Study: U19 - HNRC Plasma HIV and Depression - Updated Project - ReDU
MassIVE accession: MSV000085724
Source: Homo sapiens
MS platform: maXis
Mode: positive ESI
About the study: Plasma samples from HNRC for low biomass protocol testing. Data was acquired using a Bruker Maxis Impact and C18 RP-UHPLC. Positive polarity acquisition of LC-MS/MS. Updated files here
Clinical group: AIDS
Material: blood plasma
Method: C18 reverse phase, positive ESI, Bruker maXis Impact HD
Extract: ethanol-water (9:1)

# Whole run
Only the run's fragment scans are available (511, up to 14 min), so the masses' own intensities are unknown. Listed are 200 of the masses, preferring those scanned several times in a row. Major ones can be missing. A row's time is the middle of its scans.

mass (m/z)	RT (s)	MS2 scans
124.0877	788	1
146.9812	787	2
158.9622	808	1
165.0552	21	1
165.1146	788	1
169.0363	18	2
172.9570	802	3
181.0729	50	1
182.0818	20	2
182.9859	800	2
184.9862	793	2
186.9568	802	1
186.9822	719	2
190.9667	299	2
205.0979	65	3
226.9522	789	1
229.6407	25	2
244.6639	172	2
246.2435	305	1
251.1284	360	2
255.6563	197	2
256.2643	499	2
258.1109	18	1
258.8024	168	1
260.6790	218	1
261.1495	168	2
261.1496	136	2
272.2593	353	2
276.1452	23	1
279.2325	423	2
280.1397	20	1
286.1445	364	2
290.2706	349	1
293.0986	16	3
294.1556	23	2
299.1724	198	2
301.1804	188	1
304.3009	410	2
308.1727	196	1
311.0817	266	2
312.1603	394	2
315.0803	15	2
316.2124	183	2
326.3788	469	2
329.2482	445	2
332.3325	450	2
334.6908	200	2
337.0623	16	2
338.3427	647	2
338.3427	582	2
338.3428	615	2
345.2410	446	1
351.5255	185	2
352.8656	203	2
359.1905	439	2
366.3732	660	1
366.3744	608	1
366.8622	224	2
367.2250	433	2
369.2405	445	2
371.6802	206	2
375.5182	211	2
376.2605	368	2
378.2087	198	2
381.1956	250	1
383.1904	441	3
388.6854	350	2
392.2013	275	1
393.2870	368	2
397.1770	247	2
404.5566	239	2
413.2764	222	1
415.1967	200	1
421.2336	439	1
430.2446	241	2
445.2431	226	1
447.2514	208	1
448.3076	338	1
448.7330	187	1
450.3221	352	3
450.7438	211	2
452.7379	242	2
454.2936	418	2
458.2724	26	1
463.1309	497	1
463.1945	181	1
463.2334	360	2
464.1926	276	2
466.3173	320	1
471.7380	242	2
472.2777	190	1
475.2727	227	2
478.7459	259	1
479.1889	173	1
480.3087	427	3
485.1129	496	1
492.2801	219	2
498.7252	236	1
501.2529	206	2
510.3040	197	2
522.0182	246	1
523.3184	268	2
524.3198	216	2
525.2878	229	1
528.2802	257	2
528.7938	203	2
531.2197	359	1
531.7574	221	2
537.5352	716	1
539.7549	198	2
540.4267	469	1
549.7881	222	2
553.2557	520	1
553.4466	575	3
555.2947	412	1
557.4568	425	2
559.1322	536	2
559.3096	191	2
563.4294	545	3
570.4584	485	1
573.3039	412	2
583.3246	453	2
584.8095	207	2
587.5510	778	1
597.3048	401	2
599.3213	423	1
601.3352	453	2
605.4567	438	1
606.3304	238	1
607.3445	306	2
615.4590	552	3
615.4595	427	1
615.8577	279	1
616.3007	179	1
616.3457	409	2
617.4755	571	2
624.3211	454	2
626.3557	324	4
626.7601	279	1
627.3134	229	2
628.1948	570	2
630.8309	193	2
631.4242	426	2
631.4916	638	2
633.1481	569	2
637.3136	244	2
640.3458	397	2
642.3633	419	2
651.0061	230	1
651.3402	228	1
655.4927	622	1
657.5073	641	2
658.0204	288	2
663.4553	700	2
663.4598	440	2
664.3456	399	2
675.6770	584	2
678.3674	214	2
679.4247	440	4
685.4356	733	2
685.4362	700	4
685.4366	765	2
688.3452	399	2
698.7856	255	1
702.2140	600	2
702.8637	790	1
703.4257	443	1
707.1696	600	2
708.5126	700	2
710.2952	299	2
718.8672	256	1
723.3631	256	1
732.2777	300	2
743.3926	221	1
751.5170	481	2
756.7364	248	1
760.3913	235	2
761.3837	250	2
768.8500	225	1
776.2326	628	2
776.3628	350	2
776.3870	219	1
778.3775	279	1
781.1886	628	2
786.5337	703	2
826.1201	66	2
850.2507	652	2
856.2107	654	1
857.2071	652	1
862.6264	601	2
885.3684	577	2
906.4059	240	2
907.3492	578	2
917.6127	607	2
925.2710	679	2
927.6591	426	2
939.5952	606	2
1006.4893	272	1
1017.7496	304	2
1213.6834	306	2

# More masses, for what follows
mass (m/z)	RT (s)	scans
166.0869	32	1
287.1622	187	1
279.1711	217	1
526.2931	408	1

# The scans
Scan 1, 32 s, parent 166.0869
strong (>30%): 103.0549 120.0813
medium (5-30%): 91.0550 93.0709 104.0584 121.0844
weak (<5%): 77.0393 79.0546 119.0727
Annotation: Phenylalanine, C9H11NO2, [M+H]+, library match (level 2). SMILES NC(Cc1ccccc1)C(=O)O. Compound class: Organic acids and derivatives > Carboxylic acids and derivatives.
Peak assignments: 120.0813 C8H10N+ phenylalanine immonium; 103.0549 C8H7+; 93.0709 C7H9+ (*Cc1ccccc1); 91.0550 C7H7+ benzyl/tropylium; 79.0546 C6H7+ (*c1ccccc1)

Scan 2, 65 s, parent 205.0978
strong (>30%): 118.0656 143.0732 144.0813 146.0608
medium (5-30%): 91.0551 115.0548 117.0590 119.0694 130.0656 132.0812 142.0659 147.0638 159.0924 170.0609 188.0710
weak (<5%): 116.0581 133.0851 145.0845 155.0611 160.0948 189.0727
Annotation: Putatively Tryptophan (C11H12N2O2, [M+H]+): c1(CC(N)C(=O)O)c[nH]c2ccccc12. Compound class: Organoheterocyclic compounds > Indoles and derivatives.
Peak assignments: 188.0710 C11H10NO2+; 170.0609 C11H8NO+; 159.0924 C10H11N2+ tryptophan immonium; 146.0608 C9H8NO+; 144.0813 C10H10N+; 143.0732 C10H9N+•; 142.0659 C10H8N+; 132.0812 C9H10N+ (*Cc1c[nH]c2ccccc12); 130.0656 C9H8N+ indolylmethyl (quinolinium); 118.0656 C8H8N+ (*c1c[nH]c2ccccc12); 115.0548 C9H7+; 91.0551 C7H7+

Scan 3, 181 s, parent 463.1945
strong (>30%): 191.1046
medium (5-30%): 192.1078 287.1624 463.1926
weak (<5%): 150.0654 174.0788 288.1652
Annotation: [M+H]+ of C20H26N6O7; a weak lead is abacavir 5'-glucuronide, Nc1nc(NC2CC2)c2ncn(C3C=CC(COC4OC(C(=O)O)C(O)C(O)C4O)C3)c2n1 or something close to it. Likely class: Purine nucleosides.
Peak assignments: 463.1926 C20H27N6O7+ precursor; 287.1624 C14H19N6O+; 191.1046 C8H11N6+

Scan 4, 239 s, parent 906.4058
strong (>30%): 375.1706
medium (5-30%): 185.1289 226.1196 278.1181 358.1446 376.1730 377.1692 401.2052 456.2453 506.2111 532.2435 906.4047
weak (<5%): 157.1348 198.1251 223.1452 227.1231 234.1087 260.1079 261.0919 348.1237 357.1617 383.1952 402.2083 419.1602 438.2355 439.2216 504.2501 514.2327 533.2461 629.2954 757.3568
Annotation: [M+H]+ of C37H63N9O13S2; a weak lead is CSCCC(NC(=O)C(CCC(N)=O)NC(=O)C1CCCN1C(=O)C(CCSC)NC(=O)C(CC(=O)O)NC(=O)C(NC(=O)C(CC(C)C)NC(=O)C(C)N)C(C)O)C(=O)O or something close to it.
Candidates for C37H63N9O13S2 [M+H]+, with the chance of each: CSCCC(NC(=O)C(CCC(N)=O)NC(=O)C1CCCN1C(=O)C(CCSC)NC(=O)C(CC(=O)O)NC(=O)C(NC(=O)C(CC(C)C)NC(=O)C(C)N)C(C)O)C(=O)O (0.40); CSCCC(NC(=O)C(CCC(N)=O)NC(=O)C1CCCN1C(=O)C(CCSC)NC(=O)C(CC(=O)O)NC(=O)C(NC(=O)C(C)NC(=O)C(N)CC(C)C)C(C)O)C(=O)O (in silico) (0.03); something else (0.57)
Peak assignments: 906.4047 C37H64N9O13S2+ precursor; 185.1289 C9H17N2O2+

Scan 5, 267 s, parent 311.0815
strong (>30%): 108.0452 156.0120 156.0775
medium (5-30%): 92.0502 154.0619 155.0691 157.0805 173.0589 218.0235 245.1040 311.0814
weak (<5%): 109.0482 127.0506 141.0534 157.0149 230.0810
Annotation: Likely Sulfadimethoxine, COc1cc(NS(=O)(=O)c2ccc(N)cc2)nc(OC)n1 (C12H14N4O4S, [M+H]+). Likely class: Benzene and substituted derivatives.
Candidates for C12H14N4O4S [M+H]+, with the chance of each: Sulfadimethoxine, COc1cc(NS(=O)(=O)c2ccc(N)cc2)nc(OC)n1 (0.79); sulphamoprine, COc1cc(OC)nc(NS(=O)(=O)c2ccc(N)cc2)n1 (0.09); Sulfadoxine, COc1ncnc(NS(=O)(=O)c2ccc(N)cc2)c1OC (0.05); something else (0.07)
Peak assignments: 311.0814 C12H15N4O4S+ precursor; 245.1040 C12H13N4O2+; 218.0235 C6H8N3O4S+ (*S(=O)(=O)Nc1cc(OC)nc(OC)n1); 156.0775 C6H10N3O2+ (*Nc1cc(OC)nc(OC)n1); 156.0120 C6H6NO2S+ (*S(=O)(=O)c1ccc(N)cc1); 154.0619 C6H8N3O2+ (*Nc1cc(OC)nc(OC)n1); 108.0452 C6H6NO+; 92.0502 C6H6N+ (*c1ccc(N)cc1)

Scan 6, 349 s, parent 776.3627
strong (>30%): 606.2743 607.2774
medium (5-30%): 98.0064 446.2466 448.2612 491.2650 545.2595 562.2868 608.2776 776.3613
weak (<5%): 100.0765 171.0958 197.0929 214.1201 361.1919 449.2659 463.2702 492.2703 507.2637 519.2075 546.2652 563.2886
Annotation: C40H53N7O5S2, seen as [M+H]+; assigned to Cobicistat, CC(C)c1nc(CN(C)C(=O)NC(CCN2CCOCC2)C(=O)NC(CCC(Cc2ccccc2)NC(=O)OCc2cncs2)Cc2ccccc2)cs1. Likely class: Carboxylic acids and derivatives.
Candidates for C40H53N7O5S2 [M+H]+, with the chance of each: Cobicistat, CC(C)c1nc(CN(C)C(=O)NC(CCN2CCOCC2)C(=O)NC(CCC(Cc2ccccc2)NC(=O)OCc2cncs2)Cc2ccccc2)cs1 (0.93); something else (0.07)
Peak assignments: 776.3613 C40H54N7O5S2+ precursor; 214.1201 C9H16N3O3+; 98.0064 C4H4NS+ (*Cc1cncs1)

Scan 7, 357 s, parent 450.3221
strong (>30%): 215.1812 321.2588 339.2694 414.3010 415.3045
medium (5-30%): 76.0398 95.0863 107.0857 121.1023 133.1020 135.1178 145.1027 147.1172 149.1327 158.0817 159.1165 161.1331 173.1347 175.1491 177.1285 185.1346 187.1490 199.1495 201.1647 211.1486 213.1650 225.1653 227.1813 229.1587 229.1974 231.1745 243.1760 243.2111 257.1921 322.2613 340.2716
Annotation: Neutral formula C26H43NO5 ([M+H]+); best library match glycodeoxycholic acid, SMILES CC(CCC(=O)NCC(=O)O)C1CCC2C3CCC4CC(O)CCC4(C)C3CC(O)C12C. (Lipids and lipid-like molecules > Steroids and steroid derivatives).
Peak assignments: 414.3010 C26H40NO3+; 339.2694 C24H35O+; 321.2588 C24H33+; 257.1921 C18H25O+; 243.2111 C18H27+; 243.1760 C17H23O+; 231.1745 C16H23O+; 229.1974 C17H25+; 229.1587 C16H21O+; 227.1813 C17H23+; 225.1653 C17H21+; 215.1812 C16H23+; 213.1650 C16H21+; 211.1486 C16H19+; 201.1647 C15H21+; 199.1495 C15H19+; 187.1490 C14H19+; 177.1285 C12H17O+; 175.1491 C13H19+; 161.1331 C12H17+; 158.0817 C7H12NO3+ (*C(C)CCC(=O)NCC(=O)O); 149.1327 C11H17+; 147.1172 C11H15+; 145.1027 C11H13+; 135.1178 C10H15+; 133.1020 C10H13+; 121.1023 C9H13+; 107.0857 C8H11+

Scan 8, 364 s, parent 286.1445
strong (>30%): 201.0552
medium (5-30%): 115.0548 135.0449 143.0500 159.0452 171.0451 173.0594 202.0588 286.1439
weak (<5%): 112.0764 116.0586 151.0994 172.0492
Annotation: [M+H]+ of Piperine (C17H19NO3); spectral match. O=C(C=CC=Cc1ccc2c(c1)OCO2)N1CCCCC1. (Alkaloids and derivatives).
Peak assignments: 286.1439 C17H20NO3+ precursor; 201.0552 C12H9O3+ (*C(=O)C=CC=Cc1ccc2c(c1)OCO2); 171.0451 C11H7O2+; 159.0452 C10H7O2+; 143.0500 C10H7O+; 135.0449 C8H7O2+; 115.0548 C9H7+; 112.0764 C6H10NO+ (*C(=O)N1CCCCC1)

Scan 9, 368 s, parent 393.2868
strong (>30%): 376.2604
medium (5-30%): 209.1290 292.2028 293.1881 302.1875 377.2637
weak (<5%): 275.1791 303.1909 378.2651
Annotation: Tentatively CC(C)(C)C(=O)Nc1cc(NC(=O)C(C)(C)C)cc(NC(=O)C(C)(C)C)c1 (C21H33N3O3, [M+NH4]+). Likely class: Benzene and substituted derivatives.
Candidates for C21H33N3O3 [M+NH4]+, with the chance of each: CC(C)(C)C(=O)Nc1cc(NC(=O)C(C)(C)C)cc(NC(=O)C(C)(C)C)c1 (0.67); N-[3,5-bis(2-methylbutanoylamino)phenyl]-2-methylbutanamide, CCC(C)C(=O)Nc1cc(NC(=O)C(C)CC)cc(NC(=O)C(C)CC)c1 (0.05); something else (0.28)
Peak assignments: 376.2604 C21H34N3O3+; 302.1875 C19H26O3+•; 293.1881 C16H25N2O3+; 292.2028 C16H26N3O2+; 209.1290 C11H17N2O2+

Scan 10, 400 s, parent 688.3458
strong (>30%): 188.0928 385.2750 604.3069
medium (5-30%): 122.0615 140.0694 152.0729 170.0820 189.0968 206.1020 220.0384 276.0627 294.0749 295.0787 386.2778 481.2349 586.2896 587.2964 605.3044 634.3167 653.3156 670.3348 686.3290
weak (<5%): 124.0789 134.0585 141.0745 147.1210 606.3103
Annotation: [M+H]+ of C33H54NO12P; a weak lead is CCC=CCC=CCC=CCC=CCC=CCC=CCCC(=O)OC(CO)COP(=O)(O)OCCNCC1(O)OCC(O)C(O)C1O or something close to it.
Candidates for C33H54NO12P [M+H]+, with the chance of each: CCC=CCC=CCC=CCC=CCC=CCC=CCCC(=O)OC(CO)COP(=O)(O)OCCNCC1(O)OCC(O)C(O)C1O (0.37); CCC=CCC=CCC=CCC=CCC=CCC=CCCC(=O)OCC(O)COP(=O)(O)OCCNCC1(O)OCC(O)C(O)C1O (0.33); something else (0.30)
Peak assignments: 670.3348 C33H53NO11P+; 634.3167 C33H49NO9P+; 604.3069 C32H47NO8P+; 481.2349 C25H38O7P+; 294.0749 C10H17NO7P+; 220.0384 C7H11NO5P+; 188.0928 C8H14NO4+; 170.0820 C8H12NO3+; 122.0615 C7H8NO+

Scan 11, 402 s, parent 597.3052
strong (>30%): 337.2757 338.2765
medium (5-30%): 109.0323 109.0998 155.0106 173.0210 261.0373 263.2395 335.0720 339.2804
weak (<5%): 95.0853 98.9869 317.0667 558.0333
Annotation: Tentatively the lipid LPI 18:2 (C27H49O12P, [M+H]+).
Peak assignments: 337.2757 C21H37O3+; 317.0667 C16H13O7+; 263.2395 C18H31O+; 261.0373 C6H14O9P+; 173.0210 C3H10O6P+; 155.0106 C3H8O5P+; 95.0853 C7H11+

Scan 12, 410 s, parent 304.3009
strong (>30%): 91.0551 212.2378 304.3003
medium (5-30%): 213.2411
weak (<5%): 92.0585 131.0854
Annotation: [M]+ of C21H38N: Benzododecinium, CCCCCCCCCCCC[N+](C)(C)Cc1ccccc1, or an isomer much like it. Likely class: Benzene and substituted derivatives.
Peak assignments: 304.3003 C21H38N+ precursor; 212.2378 C14H30N+; 91.0551 C7H7+

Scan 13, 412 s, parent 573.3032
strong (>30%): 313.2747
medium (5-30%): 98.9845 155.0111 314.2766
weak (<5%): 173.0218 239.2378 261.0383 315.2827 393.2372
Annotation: Probably LPI 16:0, C25H49O12P, as [M+H]+.
Peak assignments: 313.2747 C19H37O3+; 239.2378 C16H31O+; 155.0111 C3H8O5P+; 98.9845 H4O4P+

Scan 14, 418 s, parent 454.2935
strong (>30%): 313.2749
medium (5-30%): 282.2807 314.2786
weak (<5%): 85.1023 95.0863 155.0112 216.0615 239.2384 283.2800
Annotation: LPE 16:0, C21H44NO7P, [M+H]+; lysophosphatidylethanolamine by its class-specific fragments.
Peak assignments: 313.2749 C19H37O3+; 282.2807 C18H36NO+

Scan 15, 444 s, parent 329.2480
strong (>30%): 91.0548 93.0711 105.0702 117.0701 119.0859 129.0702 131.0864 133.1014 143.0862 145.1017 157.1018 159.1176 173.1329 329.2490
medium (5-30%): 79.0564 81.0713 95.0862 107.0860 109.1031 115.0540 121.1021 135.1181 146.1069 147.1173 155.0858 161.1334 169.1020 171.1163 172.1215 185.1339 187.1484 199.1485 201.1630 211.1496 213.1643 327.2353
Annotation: Probably FA 22:5;O, C22H34O3, as [M+H-H2O]+.
Peak assignments: 329.2490 C22H33O2+ precursor; 213.1643 C16H21+; 211.1496 C16H19+; 199.1485 C15H19+; 187.1484 C14H19+; 185.1339 C14H17+; 173.1329 C13H17+; 169.1020 C13H13+; 161.1334 C12H17+; 159.1176 C12H15+; 157.1018 C12H13+; 155.0858 C12H11+; 147.1173 C11H15+; 145.1017 C11H13+; 143.0862 C11H11+; 135.1181 C10H15+; 133.1014 C10H13+; 131.0864 C10H11+; 129.0702 C10H9+; 121.1021 C9H13+; 119.0859 C9H11+; 117.0701 C9H9+; 115.0540 C9H7+; 107.0860 C8H11+; 105.0702 C8H9+; 95.0862 C7H11+; 93.0711 C7H9+; 91.0548 C7H7+

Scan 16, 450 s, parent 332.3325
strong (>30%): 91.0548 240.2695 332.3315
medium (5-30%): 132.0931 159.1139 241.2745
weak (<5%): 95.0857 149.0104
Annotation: [M]+ of C23H42N: Benzyl-dimethyl-tetradecylammonium, CCCCCCCCCCCCCC[N+](C)(C)Cc1ccccc1, or an isomer much like it. Likely class: Benzene and substituted derivatives.
Peak assignments: 332.3315 C23H42N+ precursor; 240.2695 C16H34N+; 95.0857 C7H11+; 91.0548 C7H7+

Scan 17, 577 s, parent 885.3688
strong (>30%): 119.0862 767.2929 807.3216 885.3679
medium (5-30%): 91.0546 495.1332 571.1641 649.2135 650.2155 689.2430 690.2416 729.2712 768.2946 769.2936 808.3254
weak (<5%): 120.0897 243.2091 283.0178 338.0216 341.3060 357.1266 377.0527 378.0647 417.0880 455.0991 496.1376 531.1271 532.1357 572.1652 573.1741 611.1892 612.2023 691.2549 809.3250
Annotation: Tentatively CC(C)(c1ccccc1)c1ccc(OP2(=O)OCC3(CO2)COP(=O)(Oc2ccc(C(C)(C)c4ccccc4)cc2C(C)(C)c2ccccc2)OC3)c(C(C)(C)c2ccccc2)c1 (C53H58O8P2, [M+H]+).
Candidates for C53H58O8P2 [M+H]+, with the chance of each: CC(C)(c1ccccc1)c1ccc(OP2(=O)OCC3(CO2)COP(=O)(Oc2ccc(C(C)(C)c4ccccc4)cc2C(C)(C)c2ccccc2)OC3)c(C(C)(C)c2ccccc2)c1 (0.55); something else (0.45)
Peak assignments: 885.3679 C53H59O8P2+ precursor; 807.3216 C47H53O8P2+; 768.2946 C51H46O3P2+•; 689.2430 C38H43O8P2+; 649.2135 C35H39O8P2+; 571.1641 C36H29O3P2+; 531.1271 C36H19O5+; 495.1332 C23H29O8P2+; 357.1266 C20H22O4P+; 119.0862 C9H11+; 91.0546 C7H7+

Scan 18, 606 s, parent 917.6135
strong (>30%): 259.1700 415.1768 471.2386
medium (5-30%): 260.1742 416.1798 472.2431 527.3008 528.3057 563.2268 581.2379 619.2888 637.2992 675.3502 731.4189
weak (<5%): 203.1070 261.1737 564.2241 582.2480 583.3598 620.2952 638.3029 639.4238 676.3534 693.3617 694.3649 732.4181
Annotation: Likely CC(C)(C)c1cc(CCC(=O)OCC(CO)(COC(=O)CCc2cc(C(C)(C)C)c(O)c(C(C)(C)C)c2)COC(=O)CCc2cc(C(C)(C)C)c(O)c(C(C)(C)C)c2)cc(C(C)(C)C)c1O (C56H84O10, [M+H]+).
Candidates for C56H84O10 [M+H]+, with the chance of each: CC(C)(C)c1cc(CCC(=O)OCC(CO)(COC(=O)CCc2cc(C(C)(C)C)c(O)c(C(C)(C)C)c2)COC(=O)CCc2cc(C(C)(C)C)c(O)c(C(C)(C)C)c2)cc(C(C)(C)C)c1O (0.73); something else (0.27)
Peak assignments: 731.4189 C44H59O9+; 581.2379 C32H37O10+; 527.3008 C31H43O7+; 471.2386 C27H35O7+; 415.1768 C23H27O7+; 259.1700 C17H23O2+

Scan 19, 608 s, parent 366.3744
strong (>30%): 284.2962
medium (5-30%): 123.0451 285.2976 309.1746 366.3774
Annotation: [M+H]+ of C24H47NO; probably N-cyclohexyloctadecanamide, CCCCCCCCCCCCCCCCCC(=O)NC1CCCCC1 or a near isomer. Likely class: Fatty Acyls.
Peak assignments: 366.3774 C24H48NO+ precursor; 284.2962 C18H38NO+

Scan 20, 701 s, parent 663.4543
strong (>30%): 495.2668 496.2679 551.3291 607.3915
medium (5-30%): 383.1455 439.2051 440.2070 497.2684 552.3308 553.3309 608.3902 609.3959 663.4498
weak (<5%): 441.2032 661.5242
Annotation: C42H63O4P, seen as [M+H]+. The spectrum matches Tris(2,4-di-tert-butylphenyl)phosphate, CC(C)(C)c1ccc(OP(=O)(Oc2ccc(C(C)(C)C)cc2C(C)(C)C)Oc2ccc(C(C)(C)C)cc2C(C)(C)C)c(C(C)(C)C)c1 (MSI level 2). Class: Organic acids and derivatives / Organic phosphoric acids and derivatives.
Peak assignments: 663.4498 C42H64O4P+ precursor; 607.3915 C38H56O4P+; 551.3291 C34H48O4P+; 495.2668 C30H40O4P+; 439.2051 C26H32O4P+

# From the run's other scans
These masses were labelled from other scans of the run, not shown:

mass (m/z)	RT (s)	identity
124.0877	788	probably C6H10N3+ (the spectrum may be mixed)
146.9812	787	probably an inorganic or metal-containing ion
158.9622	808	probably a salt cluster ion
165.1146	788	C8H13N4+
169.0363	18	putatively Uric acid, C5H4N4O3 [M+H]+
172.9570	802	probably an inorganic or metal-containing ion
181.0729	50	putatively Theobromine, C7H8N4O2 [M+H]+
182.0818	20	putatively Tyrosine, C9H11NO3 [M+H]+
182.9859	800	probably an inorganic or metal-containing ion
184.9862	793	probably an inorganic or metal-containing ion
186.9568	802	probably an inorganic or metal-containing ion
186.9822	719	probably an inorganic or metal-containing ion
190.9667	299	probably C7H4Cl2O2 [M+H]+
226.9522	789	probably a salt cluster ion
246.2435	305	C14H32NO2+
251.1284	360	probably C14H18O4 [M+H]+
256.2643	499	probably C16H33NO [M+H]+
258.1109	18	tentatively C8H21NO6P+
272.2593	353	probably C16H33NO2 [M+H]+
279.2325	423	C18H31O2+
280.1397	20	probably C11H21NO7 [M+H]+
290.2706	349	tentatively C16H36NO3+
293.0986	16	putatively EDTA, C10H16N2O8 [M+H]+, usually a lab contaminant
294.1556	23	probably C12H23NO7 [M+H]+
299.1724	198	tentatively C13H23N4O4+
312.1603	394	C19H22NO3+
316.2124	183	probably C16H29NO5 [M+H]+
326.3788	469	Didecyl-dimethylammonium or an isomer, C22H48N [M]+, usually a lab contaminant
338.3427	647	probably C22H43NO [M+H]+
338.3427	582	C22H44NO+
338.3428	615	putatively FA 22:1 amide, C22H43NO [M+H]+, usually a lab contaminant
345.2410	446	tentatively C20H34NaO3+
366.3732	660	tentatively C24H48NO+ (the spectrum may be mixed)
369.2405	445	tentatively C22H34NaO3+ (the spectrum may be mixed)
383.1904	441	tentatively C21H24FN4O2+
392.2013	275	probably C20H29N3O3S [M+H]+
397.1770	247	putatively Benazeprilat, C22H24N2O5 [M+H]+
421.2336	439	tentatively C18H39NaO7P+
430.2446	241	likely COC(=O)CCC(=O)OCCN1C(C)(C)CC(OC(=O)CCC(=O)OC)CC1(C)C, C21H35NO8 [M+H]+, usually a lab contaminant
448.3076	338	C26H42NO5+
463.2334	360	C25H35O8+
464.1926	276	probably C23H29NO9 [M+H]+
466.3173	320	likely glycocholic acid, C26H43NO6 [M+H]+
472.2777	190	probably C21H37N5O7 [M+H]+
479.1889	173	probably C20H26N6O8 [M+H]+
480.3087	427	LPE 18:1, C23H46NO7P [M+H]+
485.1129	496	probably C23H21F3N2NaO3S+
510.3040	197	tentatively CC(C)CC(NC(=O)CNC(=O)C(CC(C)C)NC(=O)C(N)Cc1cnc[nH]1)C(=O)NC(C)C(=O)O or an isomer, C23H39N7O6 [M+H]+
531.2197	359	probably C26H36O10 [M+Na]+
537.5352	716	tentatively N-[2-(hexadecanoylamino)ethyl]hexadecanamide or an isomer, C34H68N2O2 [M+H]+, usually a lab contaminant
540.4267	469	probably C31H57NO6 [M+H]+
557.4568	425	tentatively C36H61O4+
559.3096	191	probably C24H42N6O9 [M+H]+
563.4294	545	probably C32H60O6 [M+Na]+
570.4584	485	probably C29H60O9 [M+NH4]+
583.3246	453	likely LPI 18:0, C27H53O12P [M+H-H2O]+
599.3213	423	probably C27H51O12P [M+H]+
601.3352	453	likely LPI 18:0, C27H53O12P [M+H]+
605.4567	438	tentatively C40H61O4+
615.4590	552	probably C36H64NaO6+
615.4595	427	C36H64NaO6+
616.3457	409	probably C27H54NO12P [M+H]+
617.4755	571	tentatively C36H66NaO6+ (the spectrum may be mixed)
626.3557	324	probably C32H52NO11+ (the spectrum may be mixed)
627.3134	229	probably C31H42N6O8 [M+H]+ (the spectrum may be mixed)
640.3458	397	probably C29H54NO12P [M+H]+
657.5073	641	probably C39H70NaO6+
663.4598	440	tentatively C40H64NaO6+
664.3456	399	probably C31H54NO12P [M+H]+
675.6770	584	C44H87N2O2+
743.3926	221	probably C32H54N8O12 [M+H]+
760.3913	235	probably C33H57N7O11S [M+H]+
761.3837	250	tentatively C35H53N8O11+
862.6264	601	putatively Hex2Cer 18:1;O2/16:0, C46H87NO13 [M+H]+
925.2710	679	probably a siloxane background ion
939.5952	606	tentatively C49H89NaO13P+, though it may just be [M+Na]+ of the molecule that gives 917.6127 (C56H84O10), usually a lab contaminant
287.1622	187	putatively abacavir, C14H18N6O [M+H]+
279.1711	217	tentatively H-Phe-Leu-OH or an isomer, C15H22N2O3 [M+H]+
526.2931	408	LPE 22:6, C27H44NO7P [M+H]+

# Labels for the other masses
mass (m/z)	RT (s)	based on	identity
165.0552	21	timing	probably [M+H-NH3]+ of the molecule that gives 182.0818 (putatively Tyrosine)
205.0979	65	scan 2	putatively Tryptophan, C11H12N2O2 [M+H]+
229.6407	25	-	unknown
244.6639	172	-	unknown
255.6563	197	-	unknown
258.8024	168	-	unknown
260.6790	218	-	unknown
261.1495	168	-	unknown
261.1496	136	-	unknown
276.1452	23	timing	probably [M+H-H2O]+ of the molecule that gives 294.1556 (C12H23NO7)
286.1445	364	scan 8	putatively Piperine, C17H19NO3 [M+H]+
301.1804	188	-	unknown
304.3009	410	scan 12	Benzododecinium or an isomer, C21H38N [M]+, usually a lab contaminant
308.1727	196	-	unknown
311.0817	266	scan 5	likely Sulfadimethoxine, C12H14N4O4S [M+H]+, often an added standard
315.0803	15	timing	probably [M+Na]+ of the molecule that gives 293.0986 (putatively EDTA), usually a lab contaminant
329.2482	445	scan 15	likely FA 22:5;O, C22H34O3 [M+H-H2O]+
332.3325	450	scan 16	Benzyl-dimethyl-tetradecylammonium or an isomer, C23H42N [M]+, usually a lab contaminant
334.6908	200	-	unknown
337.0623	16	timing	probably [M+2Na-H]+ of the molecule that gives 293.0986 (putatively EDTA), usually a lab contaminant
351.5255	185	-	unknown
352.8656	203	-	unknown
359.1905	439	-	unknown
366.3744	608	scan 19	likely N-cyclohexyloctadecanamide or an isomer, C24H47NO [M+H]+, usually a lab contaminant
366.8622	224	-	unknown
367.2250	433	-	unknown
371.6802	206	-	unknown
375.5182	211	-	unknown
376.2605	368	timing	probably [M+H]+ of the molecule that gives 393.2870 (C21H33N3O3), usually a lab contaminant
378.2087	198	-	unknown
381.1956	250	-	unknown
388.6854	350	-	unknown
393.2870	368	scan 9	tentatively CC(C)(C)C(=O)Nc1cc(NC(=O)C(C)(C)C)cc(NC(=O)C(C)(C)C)c1, C21H33N3O3 [M+NH4]+, usually a lab contaminant
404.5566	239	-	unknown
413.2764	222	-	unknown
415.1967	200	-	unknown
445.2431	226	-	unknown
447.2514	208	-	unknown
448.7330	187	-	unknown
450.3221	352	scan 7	putatively glycodeoxycholic acid, C26H43NO5 [M+H]+
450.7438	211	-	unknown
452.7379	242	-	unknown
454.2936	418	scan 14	LPE 16:0, C21H44NO7P [M+H]+
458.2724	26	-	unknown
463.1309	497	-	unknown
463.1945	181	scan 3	tentatively abacavir 5'-glucuronide or an isomer, C20H26N6O7 [M+H]+
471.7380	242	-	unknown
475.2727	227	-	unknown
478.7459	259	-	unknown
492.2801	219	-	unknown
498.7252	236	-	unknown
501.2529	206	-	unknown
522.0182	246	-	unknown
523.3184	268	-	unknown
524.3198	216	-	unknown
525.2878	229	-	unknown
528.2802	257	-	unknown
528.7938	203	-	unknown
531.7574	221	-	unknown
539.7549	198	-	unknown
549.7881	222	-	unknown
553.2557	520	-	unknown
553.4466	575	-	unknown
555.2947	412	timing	probably [M+H-H2O]+ of the molecule that gives 573.3039 (likely LPI 16:0)
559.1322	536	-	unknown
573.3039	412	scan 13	likely LPI 16:0, C25H49O12P [M+H]+
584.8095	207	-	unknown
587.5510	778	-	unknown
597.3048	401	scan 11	tentatively LPI 18:2, C27H49O12P [M+H]+
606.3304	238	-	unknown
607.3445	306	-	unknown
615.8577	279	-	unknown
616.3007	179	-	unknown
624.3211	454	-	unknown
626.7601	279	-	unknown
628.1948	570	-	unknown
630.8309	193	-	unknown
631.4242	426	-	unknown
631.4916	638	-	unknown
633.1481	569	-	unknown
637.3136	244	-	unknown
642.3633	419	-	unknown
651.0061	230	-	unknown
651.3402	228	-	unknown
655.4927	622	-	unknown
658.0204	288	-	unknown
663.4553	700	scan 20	putatively Tris(2,4-di-tert-butylphenyl)phosphate, C42H63O4P [M+H]+, usually a lab contaminant
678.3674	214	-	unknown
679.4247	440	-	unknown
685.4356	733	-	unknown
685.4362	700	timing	probably [M+Na]+ of the molecule that gives 663.4553 (putatively Tris(2,4-di-tert-butylphenyl)phosphate), usually a lab contaminant
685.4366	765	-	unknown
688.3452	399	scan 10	tentatively CCC=CCC=CCC=CCC=CCC=CCC=CCCC(=O)OC(CO)COP(=O)(O)OCCNCC1(O)OCC(O)C(O)C1O or an isomer, C33H54NO12P [M+H]+
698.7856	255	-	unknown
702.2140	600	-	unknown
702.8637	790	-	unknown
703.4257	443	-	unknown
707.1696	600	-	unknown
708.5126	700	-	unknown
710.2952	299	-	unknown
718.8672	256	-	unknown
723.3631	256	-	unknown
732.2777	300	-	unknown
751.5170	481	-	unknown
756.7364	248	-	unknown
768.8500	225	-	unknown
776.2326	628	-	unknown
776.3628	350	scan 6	Cobicistat, C40H53N7O5S2 [M+H]+
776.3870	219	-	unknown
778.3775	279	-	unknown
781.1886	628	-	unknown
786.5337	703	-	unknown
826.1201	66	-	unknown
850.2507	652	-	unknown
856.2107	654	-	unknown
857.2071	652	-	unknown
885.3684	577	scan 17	tentatively CC(C)(c1ccccc1)c1ccc(OP2(=O)OCC3(CO2)COP(=O)(Oc2ccc(C(C)(C)c4ccccc4)cc2C(C)(C)c2ccccc2)OC3)c(C(C)(C)c2ccccc2)c1, C53H58O8P2 [M+H]+, usually a lab contaminant
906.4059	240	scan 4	tentatively CSCCC(NC(=O)C(CCC(N)=O)NC(=O)C1CCCN1C(=O)C(CCSC)NC(=O)C(CC(=O)O)NC(=O)C(NC(=O)C(CC(C)C)NC(=O)C(C)N)C(C)O)C(=O)O or an isomer, C37H63N9O13S2 [M+H]+
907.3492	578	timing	probably [M+Na]+ of the molecule that gives 885.3684 (C53H58O8P2), usually a lab contaminant
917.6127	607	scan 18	likely CC(C)(C)c1cc(CCC(=O)OCC(CO)(COC(=O)CCc2cc(C(C)(C)C)c(O)c(C(C)(C)C)c2)COC(=O)CCc2cc(C(C)(C)C)c(O)c(C(C)(C)C)c2)cc(C(C)(C)C)c1O, C56H84O10 [M+H]+, usually a lab contaminant
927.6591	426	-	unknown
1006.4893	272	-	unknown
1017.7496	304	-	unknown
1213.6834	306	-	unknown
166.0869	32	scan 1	putatively Phenylalanine, C9H11NO2 [M+H]+

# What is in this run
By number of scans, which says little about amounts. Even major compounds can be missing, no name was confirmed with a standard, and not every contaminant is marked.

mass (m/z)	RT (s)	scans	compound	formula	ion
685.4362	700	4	putatively Tris(2,4-di-tert-butylphenyl)phosphate, usually a lab contaminant	C42H63O4P	probably [M+Na]+
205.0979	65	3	putatively Tryptophan	C11H12N2O2	[M+H]+
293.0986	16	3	putatively EDTA, usually a lab contaminant	C10H16N2O8	[M+H]+
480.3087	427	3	LPE 18:1	C23H46NO7P	[M+H]+
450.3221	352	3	putatively glycodeoxycholic acid	C26H43NO5	[M+H]+
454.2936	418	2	LPE 16:0	C21H44NO7P	[M+H]+
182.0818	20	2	putatively Tyrosine	C9H11NO3	[M+H]+
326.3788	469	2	Didecyl-dimethylammonium or an isomer, usually a lab contaminant	C22H48N	[M]+
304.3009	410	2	Benzododecinium or an isomer, usually a lab contaminant	C21H38N	[M]+
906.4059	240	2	tentatively CSCCC(NC(=O)C(CCC(N)=O)NC(=O)C1CCCN1C(=O)C(CCSC)NC(=O)C(CC(=O)O)NC(=O)C(NC(=O)C(CC(C)C)NC(=O)C(C)N)C(C)O)C(=O)O or an isomer	C37H63N9O13S2	[M+H]+
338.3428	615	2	putatively FA 22:1 amide, usually a lab contaminant	C22H43NO	[M+H]+
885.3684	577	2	tentatively CC(C)(c1ccccc1)c1ccc(OP2(=O)OCC3(CO2)COP(=O)(Oc2ccc(C(C)(C)c4ccccc4)cc2C(C)(C)c2ccccc2)OC3)c(C(C)(C)c2ccccc2)c1, usually a lab contaminant	C53H58O8P2	[M+H]+
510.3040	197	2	tentatively CC(C)CC(NC(=O)CNC(=O)C(CC(C)C)NC(=O)C(N)Cc1cnc[nH]1)C(=O)NC(C)C(=O)O or an isomer	C23H39N7O6	[M+H]+
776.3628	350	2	Cobicistat	C40H53N7O5S2	[M+H]+
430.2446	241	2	likely COC(=O)CCC(=O)OCCN1C(C)(C)CC(OC(=O)CCC(=O)OC)CC1(C)C, usually a lab contaminant	C21H35NO8	[M+H]+
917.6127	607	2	likely CC(C)(C)c1cc(CCC(=O)OCC(CO)(COC(=O)CCc2cc(C(C)(C)C)c(O)c(C(C)(C)C)c2)COC(=O)CCc2cc(C(C)(C)C)c(O)c(C(C)(C)C)c2)cc(C(C)(C)C)c1O, usually a lab contaminant	C56H84O10	[M+H]+
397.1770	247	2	putatively Benazeprilat	C22H24N2O5	[M+H]+
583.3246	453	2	likely LPI 18:0	C27H53O12P	[M+H-H2O]+
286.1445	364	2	putatively Piperine	C17H19NO3	[M+H]+
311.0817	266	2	likely Sulfadimethoxine, often an added standard	C12H14N4O4S	[M+H]+
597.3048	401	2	tentatively LPI 18:2	C27H49O12P	[M+H]+
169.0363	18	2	putatively Uric acid	C5H4N4O3	[M+H]+
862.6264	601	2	putatively Hex2Cer 18:1;O2/16:0	C46H87NO13	[M+H]+
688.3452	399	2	tentatively CCC=CCC=CCC=CCC=CCC=CCC=CCCC(=O)OC(CO)COP(=O)(O)OCCNCC1(O)OCC(O)C(O)C1O or an isomer	C33H54NO12P	[M+H]+
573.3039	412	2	likely LPI 16:0	C25H49O12P	[M+H]+
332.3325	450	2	Benzyl-dimethyl-tetradecylammonium or an isomer, usually a lab contaminant	C23H42N	[M]+
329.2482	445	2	likely FA 22:5;O	C22H34O3	[M+H-H2O]+
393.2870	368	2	tentatively CC(C)(C)C(=O)Nc1cc(NC(=O)C(C)(C)C)cc(NC(=O)C(C)(C)C)c1, usually a lab contaminant	C21H33N3O3	[M+NH4]+
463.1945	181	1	tentatively abacavir 5'-glucuronide or an isomer	C20H26N6O7	[M+H]+
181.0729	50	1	putatively Theobromine	C7H8N4O2	[M+H]+
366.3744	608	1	likely N-cyclohexyloctadecanamide or an isomer, usually a lab contaminant	C24H47NO	[M+H]+
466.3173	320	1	likely glycocholic acid	C26H43NO6	[M+H]+
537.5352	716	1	tentatively N-[2-(hexadecanoylamino)ethyl]hexadecanamide or an isomer, usually a lab contaminant	C34H68N2O2	[M+H]+
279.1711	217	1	tentatively H-Phe-Leu-OH or an isomer	C15H22N2O3	[M+H]+
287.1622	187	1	putatively abacavir	C14H18N6O	[M+H]+
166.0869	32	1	putatively Phenylalanine	C9H11NO2	[M+H]+
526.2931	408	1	LPE 22:6	C27H44NO7P	[M+H]+